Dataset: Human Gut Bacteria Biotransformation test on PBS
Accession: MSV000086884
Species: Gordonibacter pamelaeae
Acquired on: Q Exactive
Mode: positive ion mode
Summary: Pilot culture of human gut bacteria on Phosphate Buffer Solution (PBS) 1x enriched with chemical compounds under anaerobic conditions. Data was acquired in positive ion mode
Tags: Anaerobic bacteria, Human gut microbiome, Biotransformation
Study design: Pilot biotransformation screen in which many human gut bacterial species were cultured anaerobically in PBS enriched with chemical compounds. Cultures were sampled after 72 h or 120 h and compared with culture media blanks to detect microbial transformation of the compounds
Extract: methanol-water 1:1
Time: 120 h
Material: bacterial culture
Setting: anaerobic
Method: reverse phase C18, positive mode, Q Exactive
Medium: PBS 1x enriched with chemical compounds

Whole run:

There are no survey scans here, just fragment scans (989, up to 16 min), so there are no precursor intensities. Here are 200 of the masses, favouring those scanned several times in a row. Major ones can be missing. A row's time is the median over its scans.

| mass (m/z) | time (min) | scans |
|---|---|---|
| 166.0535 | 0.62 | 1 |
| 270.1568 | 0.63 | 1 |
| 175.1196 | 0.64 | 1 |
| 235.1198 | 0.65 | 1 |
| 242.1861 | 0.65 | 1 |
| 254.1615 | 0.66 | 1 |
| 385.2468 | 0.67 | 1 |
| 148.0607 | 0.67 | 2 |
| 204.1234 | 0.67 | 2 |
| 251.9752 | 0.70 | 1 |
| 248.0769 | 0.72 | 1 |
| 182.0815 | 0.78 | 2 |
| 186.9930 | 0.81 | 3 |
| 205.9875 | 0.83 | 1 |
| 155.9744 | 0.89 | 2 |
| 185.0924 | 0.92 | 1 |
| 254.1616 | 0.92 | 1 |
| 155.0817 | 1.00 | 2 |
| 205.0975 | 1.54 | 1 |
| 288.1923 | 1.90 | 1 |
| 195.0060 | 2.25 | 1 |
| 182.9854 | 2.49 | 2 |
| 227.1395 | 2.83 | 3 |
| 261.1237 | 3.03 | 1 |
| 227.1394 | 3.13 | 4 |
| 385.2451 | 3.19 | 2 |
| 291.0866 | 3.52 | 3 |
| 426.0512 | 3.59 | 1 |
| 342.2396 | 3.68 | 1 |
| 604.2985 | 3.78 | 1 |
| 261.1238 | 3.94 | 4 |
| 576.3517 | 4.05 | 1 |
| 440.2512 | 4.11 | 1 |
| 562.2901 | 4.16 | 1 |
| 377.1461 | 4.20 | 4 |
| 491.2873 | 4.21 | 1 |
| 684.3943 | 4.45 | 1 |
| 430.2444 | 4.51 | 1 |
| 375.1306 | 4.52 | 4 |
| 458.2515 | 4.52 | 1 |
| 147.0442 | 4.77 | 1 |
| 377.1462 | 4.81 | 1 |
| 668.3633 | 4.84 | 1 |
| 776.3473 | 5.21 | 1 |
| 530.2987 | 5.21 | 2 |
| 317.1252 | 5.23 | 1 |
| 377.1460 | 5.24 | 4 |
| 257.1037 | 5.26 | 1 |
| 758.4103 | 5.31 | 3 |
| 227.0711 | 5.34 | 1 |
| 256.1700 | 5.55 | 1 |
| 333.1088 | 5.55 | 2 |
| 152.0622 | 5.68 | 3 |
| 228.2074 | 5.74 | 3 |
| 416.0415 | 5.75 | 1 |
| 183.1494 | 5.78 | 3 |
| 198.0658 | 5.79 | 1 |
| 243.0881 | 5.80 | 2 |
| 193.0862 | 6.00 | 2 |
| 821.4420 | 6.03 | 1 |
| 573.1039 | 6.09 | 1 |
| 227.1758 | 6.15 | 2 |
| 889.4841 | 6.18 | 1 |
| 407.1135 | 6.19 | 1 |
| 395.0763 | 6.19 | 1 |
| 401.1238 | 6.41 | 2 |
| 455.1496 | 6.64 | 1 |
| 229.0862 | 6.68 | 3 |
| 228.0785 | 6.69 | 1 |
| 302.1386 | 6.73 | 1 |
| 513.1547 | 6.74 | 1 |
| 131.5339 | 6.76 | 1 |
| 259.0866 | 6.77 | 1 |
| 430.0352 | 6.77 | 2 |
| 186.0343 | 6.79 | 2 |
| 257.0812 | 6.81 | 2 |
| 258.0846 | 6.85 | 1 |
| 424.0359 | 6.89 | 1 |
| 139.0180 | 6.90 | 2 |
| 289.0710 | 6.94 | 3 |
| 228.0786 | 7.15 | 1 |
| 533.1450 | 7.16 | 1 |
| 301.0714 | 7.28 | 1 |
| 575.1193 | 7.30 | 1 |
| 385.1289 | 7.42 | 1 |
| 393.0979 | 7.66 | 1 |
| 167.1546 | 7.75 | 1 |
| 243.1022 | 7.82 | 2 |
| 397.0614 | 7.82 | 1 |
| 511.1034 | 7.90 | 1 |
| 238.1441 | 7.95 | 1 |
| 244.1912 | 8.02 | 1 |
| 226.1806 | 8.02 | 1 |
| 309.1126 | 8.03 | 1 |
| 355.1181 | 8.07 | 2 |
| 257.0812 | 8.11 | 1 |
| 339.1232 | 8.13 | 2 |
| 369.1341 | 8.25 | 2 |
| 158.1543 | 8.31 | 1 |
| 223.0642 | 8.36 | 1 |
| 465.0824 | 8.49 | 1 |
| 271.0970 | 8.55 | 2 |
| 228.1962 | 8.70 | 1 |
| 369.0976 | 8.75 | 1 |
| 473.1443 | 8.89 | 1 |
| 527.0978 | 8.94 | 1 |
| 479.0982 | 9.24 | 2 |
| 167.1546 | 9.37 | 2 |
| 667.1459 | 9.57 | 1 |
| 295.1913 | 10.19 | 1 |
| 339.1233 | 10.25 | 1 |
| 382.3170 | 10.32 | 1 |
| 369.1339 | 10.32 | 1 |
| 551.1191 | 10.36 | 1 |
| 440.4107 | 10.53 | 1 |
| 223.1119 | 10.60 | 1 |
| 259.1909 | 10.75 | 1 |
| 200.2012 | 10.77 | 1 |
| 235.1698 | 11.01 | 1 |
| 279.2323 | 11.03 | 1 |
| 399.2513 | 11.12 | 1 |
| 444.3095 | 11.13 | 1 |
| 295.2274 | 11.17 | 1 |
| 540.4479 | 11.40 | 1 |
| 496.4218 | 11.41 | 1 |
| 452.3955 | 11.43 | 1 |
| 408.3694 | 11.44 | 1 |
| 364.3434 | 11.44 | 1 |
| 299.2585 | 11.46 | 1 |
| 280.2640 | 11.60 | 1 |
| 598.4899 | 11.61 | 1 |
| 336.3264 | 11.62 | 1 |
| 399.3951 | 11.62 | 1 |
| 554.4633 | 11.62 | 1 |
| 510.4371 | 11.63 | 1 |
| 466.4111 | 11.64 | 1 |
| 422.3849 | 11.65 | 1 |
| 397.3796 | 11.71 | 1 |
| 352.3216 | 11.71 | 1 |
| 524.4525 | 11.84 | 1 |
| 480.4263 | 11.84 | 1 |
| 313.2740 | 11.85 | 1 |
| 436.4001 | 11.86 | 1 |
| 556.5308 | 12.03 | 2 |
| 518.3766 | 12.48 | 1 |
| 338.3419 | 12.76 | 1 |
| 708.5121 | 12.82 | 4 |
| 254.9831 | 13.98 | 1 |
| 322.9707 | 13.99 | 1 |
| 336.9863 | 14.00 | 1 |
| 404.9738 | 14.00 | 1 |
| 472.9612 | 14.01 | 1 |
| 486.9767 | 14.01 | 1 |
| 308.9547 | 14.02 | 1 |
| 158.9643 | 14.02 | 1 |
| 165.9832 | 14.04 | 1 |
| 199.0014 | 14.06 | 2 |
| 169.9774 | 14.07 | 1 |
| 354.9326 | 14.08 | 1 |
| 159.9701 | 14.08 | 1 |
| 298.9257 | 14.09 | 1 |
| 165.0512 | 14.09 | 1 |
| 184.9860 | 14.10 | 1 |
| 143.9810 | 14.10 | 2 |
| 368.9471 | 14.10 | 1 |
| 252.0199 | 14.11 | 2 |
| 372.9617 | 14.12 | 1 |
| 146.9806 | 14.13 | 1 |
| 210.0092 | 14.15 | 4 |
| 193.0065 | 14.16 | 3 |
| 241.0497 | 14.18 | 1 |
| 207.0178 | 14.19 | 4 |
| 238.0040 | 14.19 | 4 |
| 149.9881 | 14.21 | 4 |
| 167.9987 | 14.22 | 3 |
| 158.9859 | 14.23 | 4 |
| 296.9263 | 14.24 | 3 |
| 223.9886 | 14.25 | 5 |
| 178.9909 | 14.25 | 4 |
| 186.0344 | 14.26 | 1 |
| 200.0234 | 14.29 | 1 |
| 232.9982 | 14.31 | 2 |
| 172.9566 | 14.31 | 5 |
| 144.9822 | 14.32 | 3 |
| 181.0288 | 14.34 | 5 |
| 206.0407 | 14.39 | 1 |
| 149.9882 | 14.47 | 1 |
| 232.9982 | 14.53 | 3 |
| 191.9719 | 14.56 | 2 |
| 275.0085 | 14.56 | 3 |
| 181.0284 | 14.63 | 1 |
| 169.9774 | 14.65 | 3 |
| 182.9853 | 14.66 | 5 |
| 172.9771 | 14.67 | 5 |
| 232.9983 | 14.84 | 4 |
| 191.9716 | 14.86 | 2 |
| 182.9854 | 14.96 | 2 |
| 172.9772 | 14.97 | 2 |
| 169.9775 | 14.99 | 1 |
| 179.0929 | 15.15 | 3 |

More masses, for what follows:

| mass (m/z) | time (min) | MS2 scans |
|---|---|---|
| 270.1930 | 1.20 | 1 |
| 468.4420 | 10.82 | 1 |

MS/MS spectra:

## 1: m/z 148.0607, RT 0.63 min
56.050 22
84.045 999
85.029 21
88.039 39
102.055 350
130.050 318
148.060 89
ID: glutamic acid, C5H9NO4, [M+H]+, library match (level 2). SMILES NC(CCC(=O)O)C(=O)O.
Annotated peaks: m/z 56.050 C3H6N+ loss of C2H4O4; m/z 84.045 C4H6NO+ loss of CH2O2 + H2O; m/z 85.029 C4H5O2+ loss of CH5NO2; m/z 102.055 C4H8NO2+ loss of CH2O2; m/z 130.050 C5H8NO3+ loss of H2O; m/z 148.060 C5H10NO4+ precursor

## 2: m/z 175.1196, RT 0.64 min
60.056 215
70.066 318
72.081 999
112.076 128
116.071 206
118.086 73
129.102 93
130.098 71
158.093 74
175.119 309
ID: [M+H]+ of C6H14N4O2, probably Arginine, NC(N)=NCCCC(N)C(=O)O. (p = 0.82). Likely class: Carboxylic acids and derivatives.
Annotated peaks: m/z 70.066 C4H8N+; m/z 72.081 C4H10N+; m/z 116.071 C5H10NO2+ loss of CH5N3; m/z 118.086 C5H12NO2+ loss of CH3N3; m/z 130.098 C5H12N3O+ loss of CH3NO; m/z 158.093 C6H12N3O2+ loss of NH3; m/z 175.119 C6H15N4O2+ precursor
Possible structures for C6H14N4O2 [M+H]+ (probability): Arginine, NC(N)=NCCCC(N)C(=O)O, p=82%; none of these, p=18%

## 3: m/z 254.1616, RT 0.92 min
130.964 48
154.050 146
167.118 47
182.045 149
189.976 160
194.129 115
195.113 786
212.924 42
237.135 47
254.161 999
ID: Tentatively Verpacamide A, NC(N)=NCCCC1NC(=O)C2CCCN2C1=O or a related isomer (C11H19N5O2, [M+H]+). (p = 0.67).
Annotated peaks: m/z 167.118 C9H15N2O+ loss of C2H5N3O; m/z 194.129 C10H16N3O+ loss of CH4N2O; m/z 195.113 C10H15N2O2+ loss of CH5N3; m/z 237.135 C11H17N4O2+ loss of NH3; m/z 254.161 C11H20N5O2+ precursor

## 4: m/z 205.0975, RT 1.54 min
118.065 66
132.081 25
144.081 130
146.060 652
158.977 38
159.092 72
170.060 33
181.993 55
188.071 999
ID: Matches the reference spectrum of Tryptophan. Formula C11H12N2O2, ion [M+H]+, structure NC(Cc1c[nH]c2ccccc12)C(=O)O. Ambiguous: O=C(O)CNCc1c[nH]c2ccccc12 fits too.
Annotated peaks: m/z 118.065 C8H8N+ loss of C3H5NO2; m/z 132.081 C9H10N+ loss of C2H3NO2; m/z 144.081 C10H10N+ loss of CH3NO2; m/z 146.060 C9H8NO+ loss of C2H5NO; m/z 159.092 C10H11N2+ loss of CH2O2; m/z 170.060 C11H8NO+ loss of H2O + NH3; m/z 188.071 C11H10NO2+ loss of NH3

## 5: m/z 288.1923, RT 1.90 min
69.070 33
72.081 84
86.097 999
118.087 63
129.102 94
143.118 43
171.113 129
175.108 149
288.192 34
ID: Tentatively Ile-Gly-Val, CCC(C)C(N)C(=O)NCC(=O)NC(C(=O)O)C(C)C or a related isomer (C13H25N3O4, [M+H]+). (p = 0.57).
Annotated peaks: m/z 72.081 C4H10N+; m/z 86.097 C5H12N+; m/z 118.087 C5H12NO2+; m/z 129.102 C6H13N2O+; m/z 143.118 C7H15N2O+; m/z 171.113 C8H15N2O2+; m/z 175.108 C7H15N2O3+; m/z 288.192 C13H26N3O4+ precursor

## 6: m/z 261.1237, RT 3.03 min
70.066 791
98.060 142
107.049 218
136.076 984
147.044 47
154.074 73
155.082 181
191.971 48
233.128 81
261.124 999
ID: Putatively cyclo(tyrosyl-prolyl) (C14H16N2O3, [M+H]+): O=C1C(Cc2ccc(O)cc2)N=C(O)C2CCCN12.
Annotated peaks: m/z 70.066 C4H8N+ pyrrolinium (proline/pyrrolidine immonium); m/z 98.060 C5H8NO+; m/z 107.049 C7H7O+ hydroxybenzyl; m/z 136.076 C8H10NO+ tyrosine immonium; m/z 147.044 C9H7O2+; m/z 155.082 C7H11N2O2+; m/z 233.128 C13H17N2O2+ loss of CO; m/z 261.124 C14H17N2O3+ precursor

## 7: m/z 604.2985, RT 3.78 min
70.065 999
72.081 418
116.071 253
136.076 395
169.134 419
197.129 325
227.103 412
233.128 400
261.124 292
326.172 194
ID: Likely beta-casochemotide-1, CC(C)C(NC(=O)C1CCCN1C(=O)C(N)Cc1ccc(O)cc1)C(=O)NC(CCC(=O)O)C(=O)N1CCCC1C(=O)O or a close isomer (C29H41N5O9, [M+H]+). (p = 0.76).
Annotated peaks: m/z 70.065 C4H8N+; m/z 72.081 C4H10N+; m/z 116.071 C5H10NO2+; m/z 136.076 C8H10NO+; m/z 169.134 C9H17N2O+; m/z 197.129 C10H17N2O2+; m/z 227.103 C10H15N2O4+; m/z 233.128 C13H17N2O2+; m/z 261.124 C14H17N2O3+; m/z 326.172 C15H24N3O5+

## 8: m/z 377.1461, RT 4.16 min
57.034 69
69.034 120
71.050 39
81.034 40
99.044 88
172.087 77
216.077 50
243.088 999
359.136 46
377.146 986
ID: Neutral formula C17H20N4O6 ([M+H]+); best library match Riboflavin, SMILES Cc1cc2nc3c(=O)[nH]c(=O)nc-3n(CC(O)C(O)C(O)CO)c2cc1C.
Annotated peaks: m/z 57.034 C3H5O+; m/z 69.034 C4H5O+; m/z 71.050 C4H7O+; m/z 81.034 C5H5O+; m/z 99.044 C5H7O2+; m/z 172.087 C10H10N3+; m/z 216.077 C11H10N3O2+; m/z 243.088 C12H11N4O2+; m/z 359.136 C17H19N4O5+ loss of H2O; m/z 377.146 C17H21N4O6+ precursor

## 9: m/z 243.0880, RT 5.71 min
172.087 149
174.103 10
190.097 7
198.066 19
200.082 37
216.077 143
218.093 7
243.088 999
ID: [M+H]+, C12H10N4O2, Cc1cc2nc3nc(O)nc(O)c3nc2cc1C, lumichrome [level 2].
Annotated peaks: m/z 172.087 C10H10N3+ loss of C2HNO2; m/z 198.066 C11H8N3O+ loss of CH3NO; m/z 200.082 C11H10N3O+ loss of HNCO; m/z 216.077 C11H10N3O2+ loss of HCN; m/z 243.088 C12H11N4O2+ precursor

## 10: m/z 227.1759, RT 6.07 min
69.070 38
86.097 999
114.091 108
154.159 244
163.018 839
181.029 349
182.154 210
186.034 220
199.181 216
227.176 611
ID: Tentatively Cyclo(L-leucyl-leucyl), CC(C)CC1NC(=O)C(CC(C)C)NC1=O or a related isomer (C12H22N2O2, [M+H]+). (p = 0.55).
Annotated peaks: m/z 86.097 C5H12N+; m/z 114.091 C6H12NO+; m/z 154.159 C10H20N+ loss of C2H3NO2; m/z 182.154 C11H20NO+ loss of CH3NO; m/z 199.181 C11H23N2O+ loss of CO; m/z 227.176 C12H23N2O2+ precursor

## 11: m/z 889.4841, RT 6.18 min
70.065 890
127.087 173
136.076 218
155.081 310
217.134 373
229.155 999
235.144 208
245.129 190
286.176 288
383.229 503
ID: Tentatively CCC(C)C(NC(=O)C1CCCN1C(=O)CNC(=O)C1CCCN1C(=O)C(Cc1ccccc1)NC(=O)C1CCCN1C(=O)C(Cc1ccc(O)cc1)NC(=O)C(N)C(C)C)C(=O)O or a related isomer (C46H64N8O10, [M+H]+). (p = 0.52).
Annotated peaks: m/z 70.065 C4H8N+; m/z 127.087 C6H11N2O+; m/z 136.076 C8H10NO+; m/z 155.081 C7H11N2O2+; m/z 217.134 C13H17N2O+; m/z 229.155 C11H21N2O3+; m/z 235.144 C13H19N2O2+; m/z 245.129 C14H17N2O2+; m/z 286.176 C13H24N3O4+
Possible structures for C46H64N8O10 [M+H]+ (probability): CCC(C)C(NC(=O)C1CCCN1C(=O)CNC(=O)C1CCCN1C(=O)C(Cc1ccccc1)NC(=O)C1CCCN1C(=O)C(Cc1ccc(O)cc1)NC(=O)C(N)C(C)C)C(=O)O, p=23%; CCC(C)C(NC(=O)C1CCCN1C(=O)CNC(=O)C1CCCN1C(=O)C(Cc1ccccc1)NC(=O)C1CCCN1C(=O)C(NC(=O)C(N)Cc1ccc(O)cc1)C(C)C)C(=O)O (in silico), p=3%; none of these, p=74%

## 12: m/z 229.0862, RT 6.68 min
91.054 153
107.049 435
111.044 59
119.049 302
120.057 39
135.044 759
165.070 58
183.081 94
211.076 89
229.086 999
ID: [M+H]+ of C14H12O3, probably O=C1C=C(C=Cc2ccc(O)cc2)C=C(O)C1. (p = 0.75).
Annotated peaks: m/z 91.054 C7H7+ benzyl/tropylium; m/z 107.049 C7H7O+; m/z 111.044 C6H7O2+; m/z 119.049 C8H7O+; m/z 135.044 C8H7O2+ loss of C6H6O; m/z 165.070 C13H9+ loss of CH2O2 + H2O; m/z 183.081 C13H11O+ loss of CH2O2; m/z 211.076 C14H11O2+ loss of H2O; m/z 229.086 C14H13O3+ precursor
Possible structures for C14H12O3 [M+H]+ (probability): O=C1C=C(C=Cc2ccc(O)cc2)C=C(O)C1, p=75%; none of these, p=25%

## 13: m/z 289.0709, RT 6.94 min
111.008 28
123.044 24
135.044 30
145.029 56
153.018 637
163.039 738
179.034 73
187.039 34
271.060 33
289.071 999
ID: Neutral formula C15H12O6 ([M+H]+); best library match Eriodictyol, SMILES O=C1CC(c2ccc(O)c(O)c2)Oc2cc(O)cc(O)c21. Alternative with the same formula: O=C1c2cc(O)cc(O)c2OCC1c1ccc(O)c(O)c1.
Annotated peaks: m/z 111.008 C5H3O3+; m/z 123.044 C7H7O2+; m/z 135.044 C8H7O2+; m/z 145.029 C9H5O2+; m/z 153.018 C7H5O4+; m/z 163.039 C9H7O3+; m/z 179.034 C9H7O4+; m/z 187.039 C11H7O3+; m/z 271.060 C15H11O5+ loss of H2O; m/z 289.071 C15H13O6+ precursor

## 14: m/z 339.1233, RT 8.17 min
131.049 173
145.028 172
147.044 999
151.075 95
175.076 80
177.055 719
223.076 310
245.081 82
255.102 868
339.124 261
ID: [M+H]+, C20H18O5, COc1cc(C=CC(=O)CC(=O)C=Cc2ccc(O)cc2)ccc1O, Demethoxycurcumin [level 2].
Annotated peaks: m/z 131.049 C9H7O+; m/z 145.028 C9H5O2+; m/z 147.044 C9H7O2+ coumaroyl acylium; m/z 151.075 C9H11O2+; m/z 175.076 C11H11O2+; m/z 177.055 C10H9O3+ feruloyl acylium; m/z 223.076 C15H11O2+; m/z 255.102 C16H15O3+ loss of C4H4O2; m/z 339.124 C20H19O5+ precursor

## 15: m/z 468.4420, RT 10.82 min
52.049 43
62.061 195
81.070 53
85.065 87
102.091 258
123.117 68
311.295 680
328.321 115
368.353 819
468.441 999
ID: Likely CCCCCCCCCCCCCCCCCC(=O)OCCN1C(C)(C)CC(O)CC1(C)C or a close isomer (C29H57NO3, [M+H]+). (p = 0.72).
Annotated peaks: m/z 62.061 C2H8NO+; m/z 81.070 C6H9+; m/z 85.065 C5H9O+; m/z 102.091 C5H12NO+; m/z 123.117 C9H15+; m/z 311.295 C20H39O2+; m/z 328.321 C20H42NO2+; m/z 368.353 C23H46NO2+; m/z 468.441 C29H58NO3+ precursor

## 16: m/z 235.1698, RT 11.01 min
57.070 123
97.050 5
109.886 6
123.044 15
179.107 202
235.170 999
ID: [M+H]+ of C15H22O2, probably 3,5-Ditert-butyl-4-hydroxybenzaldehyde, CC(C)(C)c1cc(C=O)cc(C(C)(C)C)c1O. (p = 0.88).
Annotated peaks: m/z 57.070 C4H9+; m/z 123.044 C7H7O2+; m/z 179.107 C11H15O2+ loss of C4H8; m/z 235.170 C15H23O2+ precursor
Possible structures for C15H22O2 [M+H]+ (probability): 3,5-Ditert-butyl-4-hydroxybenzaldehyde, CC(C)(C)c1cc(C=O)cc(C(C)(C)C)c1O, p=88%; 3,5-Di-tert-butylsalicylaldehyde, CC(C)(C)c1cc(C=O)c(O)c(C(C)(C)C)c1, p=6%; none of these, p=6%

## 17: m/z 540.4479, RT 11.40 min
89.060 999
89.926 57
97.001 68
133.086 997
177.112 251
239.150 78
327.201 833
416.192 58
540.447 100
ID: Tentatively CCCCCCCCCCCCCCOCCOCCOCCOCCOCCOCCOCCO or a related isomer (C28H58O8, [M+NH4]+). (p = 0.60).
Annotated peaks: m/z 239.150 C10H23O6+; m/z 327.201 C14H31O8+; m/z 540.447 C28H62NO8+ precursor

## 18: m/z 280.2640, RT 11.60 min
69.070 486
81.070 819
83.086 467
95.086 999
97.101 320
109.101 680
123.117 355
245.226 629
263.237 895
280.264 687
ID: Tentatively the lipid FA 18:2 amide (C18H33NO, [M+H]+). (p = 0.66).
Annotated peaks: m/z 69.070 C5H9+; m/z 81.070 C6H9+; m/z 83.086 C6H11+; m/z 95.086 C7H11+; m/z 97.101 C7H13+; m/z 109.101 C8H13+; m/z 123.117 C9H15+; m/z 245.226 C18H29+ loss of H2O + NH3; m/z 263.237 C18H31O+ loss of NH3; m/z 280.264 C18H34NO+ precursor

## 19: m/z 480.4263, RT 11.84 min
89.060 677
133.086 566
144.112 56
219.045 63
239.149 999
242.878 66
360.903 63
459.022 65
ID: Tentatively 2-[2-[2-[2-(2-hexadecoxyethoxy)ethoxy]ethoxy]ethoxy]ethanol, CCCCCCCCCCCCCCCCOCCOCCOCCOCCOCCO or a related isomer (C26H54O6, [M+NH4]+). (p = 0.55). Likely class: Organooxygen compounds.
Annotated peaks: m/z 239.149 C10H23O6+

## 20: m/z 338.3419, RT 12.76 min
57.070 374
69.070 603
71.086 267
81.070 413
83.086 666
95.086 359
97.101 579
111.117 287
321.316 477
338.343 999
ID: FA 22:1 amide, C22H43NO, [M+H]+ (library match).
Annotated peaks: m/z 57.070 C4H9+; m/z 69.070 C5H9+; m/z 71.086 C5H11+; m/z 81.070 C6H9+; m/z 83.086 C6H11+; m/z 95.086 C7H11+; m/z 97.101 C7H13+; m/z 111.117 C8H15+; m/z 321.316 C22H41O+ loss of NH3; m/z 338.343 C22H44NO+ precursor

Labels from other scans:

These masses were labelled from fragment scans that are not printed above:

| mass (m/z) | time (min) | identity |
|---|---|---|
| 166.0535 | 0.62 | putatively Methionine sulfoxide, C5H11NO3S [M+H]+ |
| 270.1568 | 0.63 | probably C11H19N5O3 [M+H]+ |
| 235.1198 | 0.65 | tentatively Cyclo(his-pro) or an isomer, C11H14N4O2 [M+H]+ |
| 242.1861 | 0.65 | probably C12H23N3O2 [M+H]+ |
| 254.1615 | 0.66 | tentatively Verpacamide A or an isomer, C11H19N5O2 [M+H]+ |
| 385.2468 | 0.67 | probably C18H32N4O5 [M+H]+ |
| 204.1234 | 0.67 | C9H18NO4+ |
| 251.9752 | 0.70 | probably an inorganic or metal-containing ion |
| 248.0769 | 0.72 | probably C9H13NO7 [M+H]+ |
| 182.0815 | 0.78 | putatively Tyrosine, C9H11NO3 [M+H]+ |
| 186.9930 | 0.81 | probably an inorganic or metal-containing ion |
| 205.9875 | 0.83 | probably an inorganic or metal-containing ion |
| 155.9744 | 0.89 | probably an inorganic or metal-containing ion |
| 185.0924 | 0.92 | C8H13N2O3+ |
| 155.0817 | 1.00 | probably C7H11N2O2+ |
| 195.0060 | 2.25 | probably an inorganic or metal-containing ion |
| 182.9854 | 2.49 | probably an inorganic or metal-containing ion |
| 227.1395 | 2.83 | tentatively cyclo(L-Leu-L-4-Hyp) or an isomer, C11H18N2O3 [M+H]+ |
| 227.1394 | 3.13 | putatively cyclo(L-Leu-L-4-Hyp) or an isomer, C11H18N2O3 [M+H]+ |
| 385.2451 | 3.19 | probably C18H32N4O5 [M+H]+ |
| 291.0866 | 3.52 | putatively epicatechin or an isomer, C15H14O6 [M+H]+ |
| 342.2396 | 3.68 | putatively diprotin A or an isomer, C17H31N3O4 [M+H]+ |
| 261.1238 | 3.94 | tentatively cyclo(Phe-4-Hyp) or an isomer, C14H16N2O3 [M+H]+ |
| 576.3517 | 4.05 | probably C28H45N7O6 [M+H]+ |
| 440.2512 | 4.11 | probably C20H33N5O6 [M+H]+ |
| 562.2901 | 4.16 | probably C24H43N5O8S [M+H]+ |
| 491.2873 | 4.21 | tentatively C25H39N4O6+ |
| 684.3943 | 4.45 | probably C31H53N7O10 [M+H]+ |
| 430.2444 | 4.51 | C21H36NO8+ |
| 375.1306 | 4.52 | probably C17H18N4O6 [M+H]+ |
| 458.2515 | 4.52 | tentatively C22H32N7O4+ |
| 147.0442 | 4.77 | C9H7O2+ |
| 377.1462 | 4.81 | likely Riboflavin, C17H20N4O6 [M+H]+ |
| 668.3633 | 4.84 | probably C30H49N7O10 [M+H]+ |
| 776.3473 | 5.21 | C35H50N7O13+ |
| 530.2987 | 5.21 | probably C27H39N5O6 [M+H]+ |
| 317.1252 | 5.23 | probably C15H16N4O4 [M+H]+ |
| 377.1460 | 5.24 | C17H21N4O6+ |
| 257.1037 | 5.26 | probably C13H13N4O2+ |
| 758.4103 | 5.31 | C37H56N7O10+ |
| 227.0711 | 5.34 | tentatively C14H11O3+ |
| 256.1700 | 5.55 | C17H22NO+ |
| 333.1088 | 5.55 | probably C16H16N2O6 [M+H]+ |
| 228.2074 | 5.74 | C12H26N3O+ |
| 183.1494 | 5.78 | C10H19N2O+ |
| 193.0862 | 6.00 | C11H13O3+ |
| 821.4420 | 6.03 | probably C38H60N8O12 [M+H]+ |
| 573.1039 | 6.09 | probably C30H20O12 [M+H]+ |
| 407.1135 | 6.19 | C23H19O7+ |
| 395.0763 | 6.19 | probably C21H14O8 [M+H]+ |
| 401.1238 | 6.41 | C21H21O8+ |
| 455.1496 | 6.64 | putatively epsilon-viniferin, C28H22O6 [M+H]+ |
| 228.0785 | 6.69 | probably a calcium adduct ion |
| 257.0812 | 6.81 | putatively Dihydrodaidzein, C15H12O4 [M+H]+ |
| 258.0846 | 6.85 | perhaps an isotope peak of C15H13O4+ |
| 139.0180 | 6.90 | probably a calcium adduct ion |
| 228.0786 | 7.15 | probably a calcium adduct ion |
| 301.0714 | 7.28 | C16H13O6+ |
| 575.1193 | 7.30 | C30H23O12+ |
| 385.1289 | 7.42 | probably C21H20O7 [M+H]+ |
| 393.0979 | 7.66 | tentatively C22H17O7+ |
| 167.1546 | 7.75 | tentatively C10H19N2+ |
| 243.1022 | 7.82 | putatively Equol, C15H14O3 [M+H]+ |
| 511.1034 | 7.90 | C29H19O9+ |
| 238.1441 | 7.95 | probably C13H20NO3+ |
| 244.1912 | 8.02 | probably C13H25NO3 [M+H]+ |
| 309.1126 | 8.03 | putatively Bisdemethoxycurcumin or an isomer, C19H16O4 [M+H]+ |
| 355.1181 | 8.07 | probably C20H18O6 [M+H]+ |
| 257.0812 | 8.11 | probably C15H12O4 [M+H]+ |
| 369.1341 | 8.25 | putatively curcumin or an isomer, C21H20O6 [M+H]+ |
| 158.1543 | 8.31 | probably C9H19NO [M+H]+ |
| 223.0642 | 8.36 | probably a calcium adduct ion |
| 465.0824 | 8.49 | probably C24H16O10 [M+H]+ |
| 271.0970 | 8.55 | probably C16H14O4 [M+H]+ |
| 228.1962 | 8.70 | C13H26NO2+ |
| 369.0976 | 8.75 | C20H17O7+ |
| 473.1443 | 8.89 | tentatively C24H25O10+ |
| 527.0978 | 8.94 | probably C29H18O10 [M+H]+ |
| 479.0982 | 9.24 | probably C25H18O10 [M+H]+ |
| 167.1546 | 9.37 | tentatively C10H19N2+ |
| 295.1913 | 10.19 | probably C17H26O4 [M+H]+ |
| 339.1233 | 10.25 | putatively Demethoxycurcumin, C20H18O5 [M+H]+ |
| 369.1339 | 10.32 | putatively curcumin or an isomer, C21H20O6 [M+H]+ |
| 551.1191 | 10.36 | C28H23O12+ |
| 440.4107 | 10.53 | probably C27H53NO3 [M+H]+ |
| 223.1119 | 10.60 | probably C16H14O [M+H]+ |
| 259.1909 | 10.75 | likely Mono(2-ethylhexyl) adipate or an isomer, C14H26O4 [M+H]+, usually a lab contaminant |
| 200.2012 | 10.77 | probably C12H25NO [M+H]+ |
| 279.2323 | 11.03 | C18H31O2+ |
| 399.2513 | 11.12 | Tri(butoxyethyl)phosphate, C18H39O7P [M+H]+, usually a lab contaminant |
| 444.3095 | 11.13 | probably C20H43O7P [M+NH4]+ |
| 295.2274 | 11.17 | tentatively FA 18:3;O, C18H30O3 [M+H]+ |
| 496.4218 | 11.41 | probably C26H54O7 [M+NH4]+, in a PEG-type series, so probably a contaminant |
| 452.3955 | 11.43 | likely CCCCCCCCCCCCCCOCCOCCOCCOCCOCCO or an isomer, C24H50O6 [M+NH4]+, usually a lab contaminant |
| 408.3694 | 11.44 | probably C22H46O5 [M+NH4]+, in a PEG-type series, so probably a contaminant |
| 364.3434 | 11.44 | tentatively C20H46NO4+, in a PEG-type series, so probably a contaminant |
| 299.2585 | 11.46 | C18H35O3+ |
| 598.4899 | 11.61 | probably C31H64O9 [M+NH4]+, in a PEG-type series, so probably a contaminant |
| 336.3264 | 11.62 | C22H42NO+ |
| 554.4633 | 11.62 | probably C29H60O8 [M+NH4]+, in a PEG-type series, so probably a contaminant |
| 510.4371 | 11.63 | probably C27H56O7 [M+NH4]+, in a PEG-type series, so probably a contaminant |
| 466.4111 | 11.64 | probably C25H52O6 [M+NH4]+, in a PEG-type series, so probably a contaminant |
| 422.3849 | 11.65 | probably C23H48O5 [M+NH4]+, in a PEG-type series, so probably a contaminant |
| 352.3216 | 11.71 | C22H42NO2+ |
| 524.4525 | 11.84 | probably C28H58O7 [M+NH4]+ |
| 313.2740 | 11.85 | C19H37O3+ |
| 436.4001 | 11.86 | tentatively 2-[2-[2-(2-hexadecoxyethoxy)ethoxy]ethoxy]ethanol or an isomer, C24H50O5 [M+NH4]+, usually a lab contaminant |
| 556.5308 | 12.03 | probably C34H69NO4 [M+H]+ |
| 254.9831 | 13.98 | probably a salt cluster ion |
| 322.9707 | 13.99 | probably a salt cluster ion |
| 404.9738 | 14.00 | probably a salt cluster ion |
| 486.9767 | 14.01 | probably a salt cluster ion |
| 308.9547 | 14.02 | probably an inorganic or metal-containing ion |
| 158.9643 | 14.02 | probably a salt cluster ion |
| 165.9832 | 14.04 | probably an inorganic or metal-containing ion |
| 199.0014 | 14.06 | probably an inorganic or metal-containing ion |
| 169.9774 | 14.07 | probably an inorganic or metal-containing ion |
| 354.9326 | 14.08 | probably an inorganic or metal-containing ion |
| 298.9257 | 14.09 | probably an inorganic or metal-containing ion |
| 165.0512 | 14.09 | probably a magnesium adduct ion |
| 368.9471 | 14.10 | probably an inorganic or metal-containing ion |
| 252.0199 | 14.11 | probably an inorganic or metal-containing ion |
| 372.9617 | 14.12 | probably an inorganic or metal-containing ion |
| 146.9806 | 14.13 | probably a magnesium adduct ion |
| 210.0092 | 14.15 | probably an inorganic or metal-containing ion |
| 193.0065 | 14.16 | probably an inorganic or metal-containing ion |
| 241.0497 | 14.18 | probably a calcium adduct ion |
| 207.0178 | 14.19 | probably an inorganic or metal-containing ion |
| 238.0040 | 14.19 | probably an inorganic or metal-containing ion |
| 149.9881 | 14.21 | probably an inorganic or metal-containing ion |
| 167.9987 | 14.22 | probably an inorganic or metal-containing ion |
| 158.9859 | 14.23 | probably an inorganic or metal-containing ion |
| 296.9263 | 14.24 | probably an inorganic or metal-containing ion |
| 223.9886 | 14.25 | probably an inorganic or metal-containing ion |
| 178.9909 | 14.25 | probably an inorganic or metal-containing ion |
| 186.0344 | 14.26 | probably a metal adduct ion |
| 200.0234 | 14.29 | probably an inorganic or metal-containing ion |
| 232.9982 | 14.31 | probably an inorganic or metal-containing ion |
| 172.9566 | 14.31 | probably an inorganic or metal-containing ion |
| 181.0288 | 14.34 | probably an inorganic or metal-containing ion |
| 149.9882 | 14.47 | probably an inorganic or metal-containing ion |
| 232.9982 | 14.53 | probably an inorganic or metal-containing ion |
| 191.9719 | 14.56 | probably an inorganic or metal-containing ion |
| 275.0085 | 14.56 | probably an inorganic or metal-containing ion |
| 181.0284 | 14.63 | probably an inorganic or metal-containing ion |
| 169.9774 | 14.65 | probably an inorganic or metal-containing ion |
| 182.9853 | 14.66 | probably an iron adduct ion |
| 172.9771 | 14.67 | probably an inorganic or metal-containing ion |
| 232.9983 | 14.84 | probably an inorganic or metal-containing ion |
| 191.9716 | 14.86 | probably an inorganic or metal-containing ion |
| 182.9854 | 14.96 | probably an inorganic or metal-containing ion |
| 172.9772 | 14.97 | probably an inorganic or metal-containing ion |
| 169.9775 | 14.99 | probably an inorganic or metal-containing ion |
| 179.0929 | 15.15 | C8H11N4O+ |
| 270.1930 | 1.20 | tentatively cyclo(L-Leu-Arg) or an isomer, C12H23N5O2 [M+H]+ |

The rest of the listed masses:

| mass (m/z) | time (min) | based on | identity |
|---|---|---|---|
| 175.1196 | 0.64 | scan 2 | likely Arginine, C6H14N4O2 [M+H]+ |
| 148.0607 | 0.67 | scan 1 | putatively glutamic acid, C5H9NO4 [M+H]+ |
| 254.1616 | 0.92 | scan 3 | tentatively Verpacamide A or an isomer, C11H19N5O2 [M+H]+ |
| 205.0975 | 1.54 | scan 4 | putatively Tryptophan or an isomer, C11H12N2O2 [M+H]+ |
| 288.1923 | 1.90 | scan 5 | tentatively Ile-Gly-Val or an isomer, C13H25N3O4 [M+H]+ |
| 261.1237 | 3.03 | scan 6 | putatively cyclo(tyrosyl-prolyl), C14H16N2O3 [M+H]+ |
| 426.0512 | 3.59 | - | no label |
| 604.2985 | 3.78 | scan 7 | likely beta-casochemotide-1 or an isomer, C29H41N5O9 [M+H]+ |
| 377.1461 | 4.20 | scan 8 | putatively Riboflavin, C17H20N4O6 [M+H]+ |
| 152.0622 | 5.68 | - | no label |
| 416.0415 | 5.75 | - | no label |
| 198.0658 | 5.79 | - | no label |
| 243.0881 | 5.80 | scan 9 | putatively lumichrome, C12H10N4O2 [M+H]+ |
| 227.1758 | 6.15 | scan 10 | tentatively Cyclo(L-leucyl-leucyl) or an isomer, C12H22N2O2 [M+H]+ |
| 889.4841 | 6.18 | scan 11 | tentatively CCC(C)C(NC(=O)C1CCCN1C(=O)CNC(=O)C1CCCN1C(=O)C(Cc1ccccc1)NC(=O)C1CCCN1C(=O)C(Cc1ccc(O)cc1)NC(=O)C(N)C(C)C)C(=O)O or an isomer, C46H64N8O10 [M+H]+ |
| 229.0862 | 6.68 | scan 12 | likely O=C1C=C(C=Cc2ccc(O)cc2)C=C(O)C1, C14H12O3 [M+H]+ |
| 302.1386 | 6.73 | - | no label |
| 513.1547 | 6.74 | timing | probably [2M+H]+ of the molecule that gives 257.0812 (putatively Dihydrodaidzein) |
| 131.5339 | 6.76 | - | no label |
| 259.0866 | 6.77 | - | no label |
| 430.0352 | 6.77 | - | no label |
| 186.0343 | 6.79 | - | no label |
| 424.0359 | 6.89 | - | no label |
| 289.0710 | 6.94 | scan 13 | putatively Eriodictyol or an isomer, C15H12O6 [M+H]+ |
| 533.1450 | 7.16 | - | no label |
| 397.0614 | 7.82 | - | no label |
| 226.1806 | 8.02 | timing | probably [M+H-H2O]+ of the molecule that gives 244.1912 (C13H25NO3) |
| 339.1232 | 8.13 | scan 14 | putatively Demethoxycurcumin, C20H18O5 [M+H]+ |
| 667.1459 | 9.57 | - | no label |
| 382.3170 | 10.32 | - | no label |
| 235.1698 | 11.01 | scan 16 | likely 3,5-Ditert-butyl-4-hydroxybenzaldehyde, C15H22O2 [M+H]+, usually a lab contaminant |
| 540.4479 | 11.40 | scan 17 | tentatively CCCCCCCCCCCCCCOCCOCCOCCOCCOCCOCCOCCO or an isomer, C28H58O8 [M+NH4]+, usually a lab contaminant |
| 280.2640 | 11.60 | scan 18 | tentatively FA 18:2 amide, C18H33NO [M+H]+ |
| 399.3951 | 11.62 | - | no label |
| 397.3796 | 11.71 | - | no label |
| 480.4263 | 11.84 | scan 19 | tentatively 2-[2-[2-[2-(2-hexadecoxyethoxy)ethoxy]ethoxy]ethoxy]ethanol or an isomer, C26H54O6 [M+NH4]+, usually a lab contaminant |
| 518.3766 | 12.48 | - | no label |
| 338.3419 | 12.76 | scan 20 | putatively FA 22:1 amide, C22H43NO [M+H]+, usually a lab contaminant |
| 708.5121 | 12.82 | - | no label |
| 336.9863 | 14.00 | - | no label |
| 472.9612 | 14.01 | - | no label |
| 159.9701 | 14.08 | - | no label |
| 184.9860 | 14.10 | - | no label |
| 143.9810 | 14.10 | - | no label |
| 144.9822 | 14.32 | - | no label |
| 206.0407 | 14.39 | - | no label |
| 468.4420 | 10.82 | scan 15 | likely CCCCCCCCCCCCCCCCCC(=O)OCCN1C(C)(C)CC(O)CC1(C)C or an isomer, C29H57NO3 [M+H]+, usually a lab contaminant |

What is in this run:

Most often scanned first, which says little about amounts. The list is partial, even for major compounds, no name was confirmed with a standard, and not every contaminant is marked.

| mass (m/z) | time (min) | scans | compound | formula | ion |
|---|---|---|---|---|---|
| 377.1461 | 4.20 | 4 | putatively Riboflavin | C17H20N4O6 | [M+H]+ |
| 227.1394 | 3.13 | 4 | putatively cyclo(L-Leu-L-4-Hyp) or an isomer | C11H18N2O3 | [M+H]+ |
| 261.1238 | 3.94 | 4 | tentatively cyclo(Phe-4-Hyp) or an isomer | C14H16N2O3 | [M+H]+ |
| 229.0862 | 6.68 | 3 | likely O=C1C=C(C=Cc2ccc(O)cc2)C=C(O)C1 | C14H12O3 | [M+H]+ |
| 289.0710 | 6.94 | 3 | putatively Eriodictyol or an isomer | C15H12O6 | [M+H]+ |
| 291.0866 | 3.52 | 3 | putatively epicatechin or an isomer | C15H14O6 | [M+H]+ |
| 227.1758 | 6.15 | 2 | tentatively Cyclo(L-leucyl-leucyl) or an isomer | C12H22N2O2 | [M+H]+ |
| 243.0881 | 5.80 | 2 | putatively lumichrome | C12H10N4O2 | [M+H]+ |
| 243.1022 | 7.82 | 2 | putatively Equol | C15H14O3 | [M+H]+ |
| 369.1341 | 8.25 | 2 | putatively curcumin or an isomer | C21H20O6 | [M+H]+ |
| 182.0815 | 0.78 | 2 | putatively Tyrosine | C9H11NO3 | [M+H]+ |
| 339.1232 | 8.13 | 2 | putatively Demethoxycurcumin | C20H18O5 | [M+H]+ |
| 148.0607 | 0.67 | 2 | putatively glutamic acid | C5H9NO4 | [M+H]+ |
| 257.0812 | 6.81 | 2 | putatively Dihydrodaidzein | C15H12O4 | [M+H]+ |
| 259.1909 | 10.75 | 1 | likely Mono(2-ethylhexyl) adipate or an isomer, usually a lab contaminant | C14H26O4 | [M+H]+ |
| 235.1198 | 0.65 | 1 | tentatively Cyclo(his-pro) or an isomer | C11H14N4O2 | [M+H]+ |
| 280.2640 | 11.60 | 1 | tentatively FA 18:2 amide | C18H33NO | [M+H]+ |
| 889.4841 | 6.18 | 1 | tentatively CCC(C)C(NC(=O)C1CCCN1C(=O)CNC(=O)C1CCCN1C(=O)C(Cc1ccccc1)NC(=O)C1CCCN1C(=O)C(Cc1ccc(O)cc1)NC(=O)C(N)C(C)C)C(=O)O or an isomer | C46H64N8O10 | [M+H]+ |
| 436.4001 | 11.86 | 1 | tentatively 2-[2-[2-(2-hexadecoxyethoxy)ethoxy]ethoxy]ethanol or an isomer, usually a lab contaminant | C24H50O5 | [M+NH4]+ |
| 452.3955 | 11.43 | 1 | likely CCCCCCCCCCCCCCOCCOCCOCCOCCOCCO or an isomer, usually a lab contaminant | C24H50O6 | [M+NH4]+ |
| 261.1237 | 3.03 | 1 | putatively cyclo(tyrosyl-prolyl) | C14H16N2O3 | [M+H]+ |
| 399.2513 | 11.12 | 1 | Tri(butoxyethyl)phosphate, usually a lab contaminant | C18H39O7P | [M+H]+ |
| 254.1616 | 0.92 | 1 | tentatively Verpacamide A or an isomer | C11H19N5O2 | [M+H]+ |
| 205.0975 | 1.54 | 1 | putatively Tryptophan or an isomer | C11H12N2O2 | [M+H]+ |
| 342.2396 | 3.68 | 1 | putatively diprotin A or an isomer | C17H31N3O4 | [M+H]+ |
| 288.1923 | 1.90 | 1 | tentatively Ile-Gly-Val or an isomer | C13H25N3O4 | [M+H]+ |
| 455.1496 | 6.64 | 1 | putatively epsilon-viniferin | C28H22O6 | [M+H]+ |
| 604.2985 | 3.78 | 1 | likely beta-casochemotide-1 or an isomer | C29H41N5O9 | [M+H]+ |
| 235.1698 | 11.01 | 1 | likely 3,5-Ditert-butyl-4-hydroxybenzaldehyde, usually a lab contaminant | C15H22O2 | [M+H]+ |
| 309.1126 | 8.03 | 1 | putatively Bisdemethoxycurcumin or an isomer | C19H16O4 | [M+H]+ |
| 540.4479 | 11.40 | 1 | tentatively CCCCCCCCCCCCCCOCCOCCOCCOCCOCCOCCOCCO or an isomer, usually a lab contaminant | C28H58O8 | [M+NH4]+ |
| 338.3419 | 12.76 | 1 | putatively FA 22:1 amide, usually a lab contaminant | C22H43NO | [M+H]+ |
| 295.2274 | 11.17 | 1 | tentatively FA 18:3;O | C18H30O3 | [M+H]+ |
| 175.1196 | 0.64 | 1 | likely Arginine | C6H14N4O2 | [M+H]+ |
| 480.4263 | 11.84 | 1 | tentatively 2-[2-[2-[2-(2-hexadecoxyethoxy)ethoxy]ethoxy]ethoxy]ethanol or an isomer, usually a lab contaminant | C26H54O6 | [M+NH4]+ |
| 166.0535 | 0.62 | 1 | putatively Methionine sulfoxide | C5H11NO3S | [M+H]+ |
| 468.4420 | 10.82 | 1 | likely CCCCCCCCCCCCCCCCCC(=O)OCCN1C(C)(C)CC(O)CC1(C)C or an isomer, usually a lab contaminant | C29H57NO3 | [M+H]+ |
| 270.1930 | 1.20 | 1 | tentatively cyclo(L-Leu-Arg) or an isomer | C12H23N5O2 | [M+H]+ |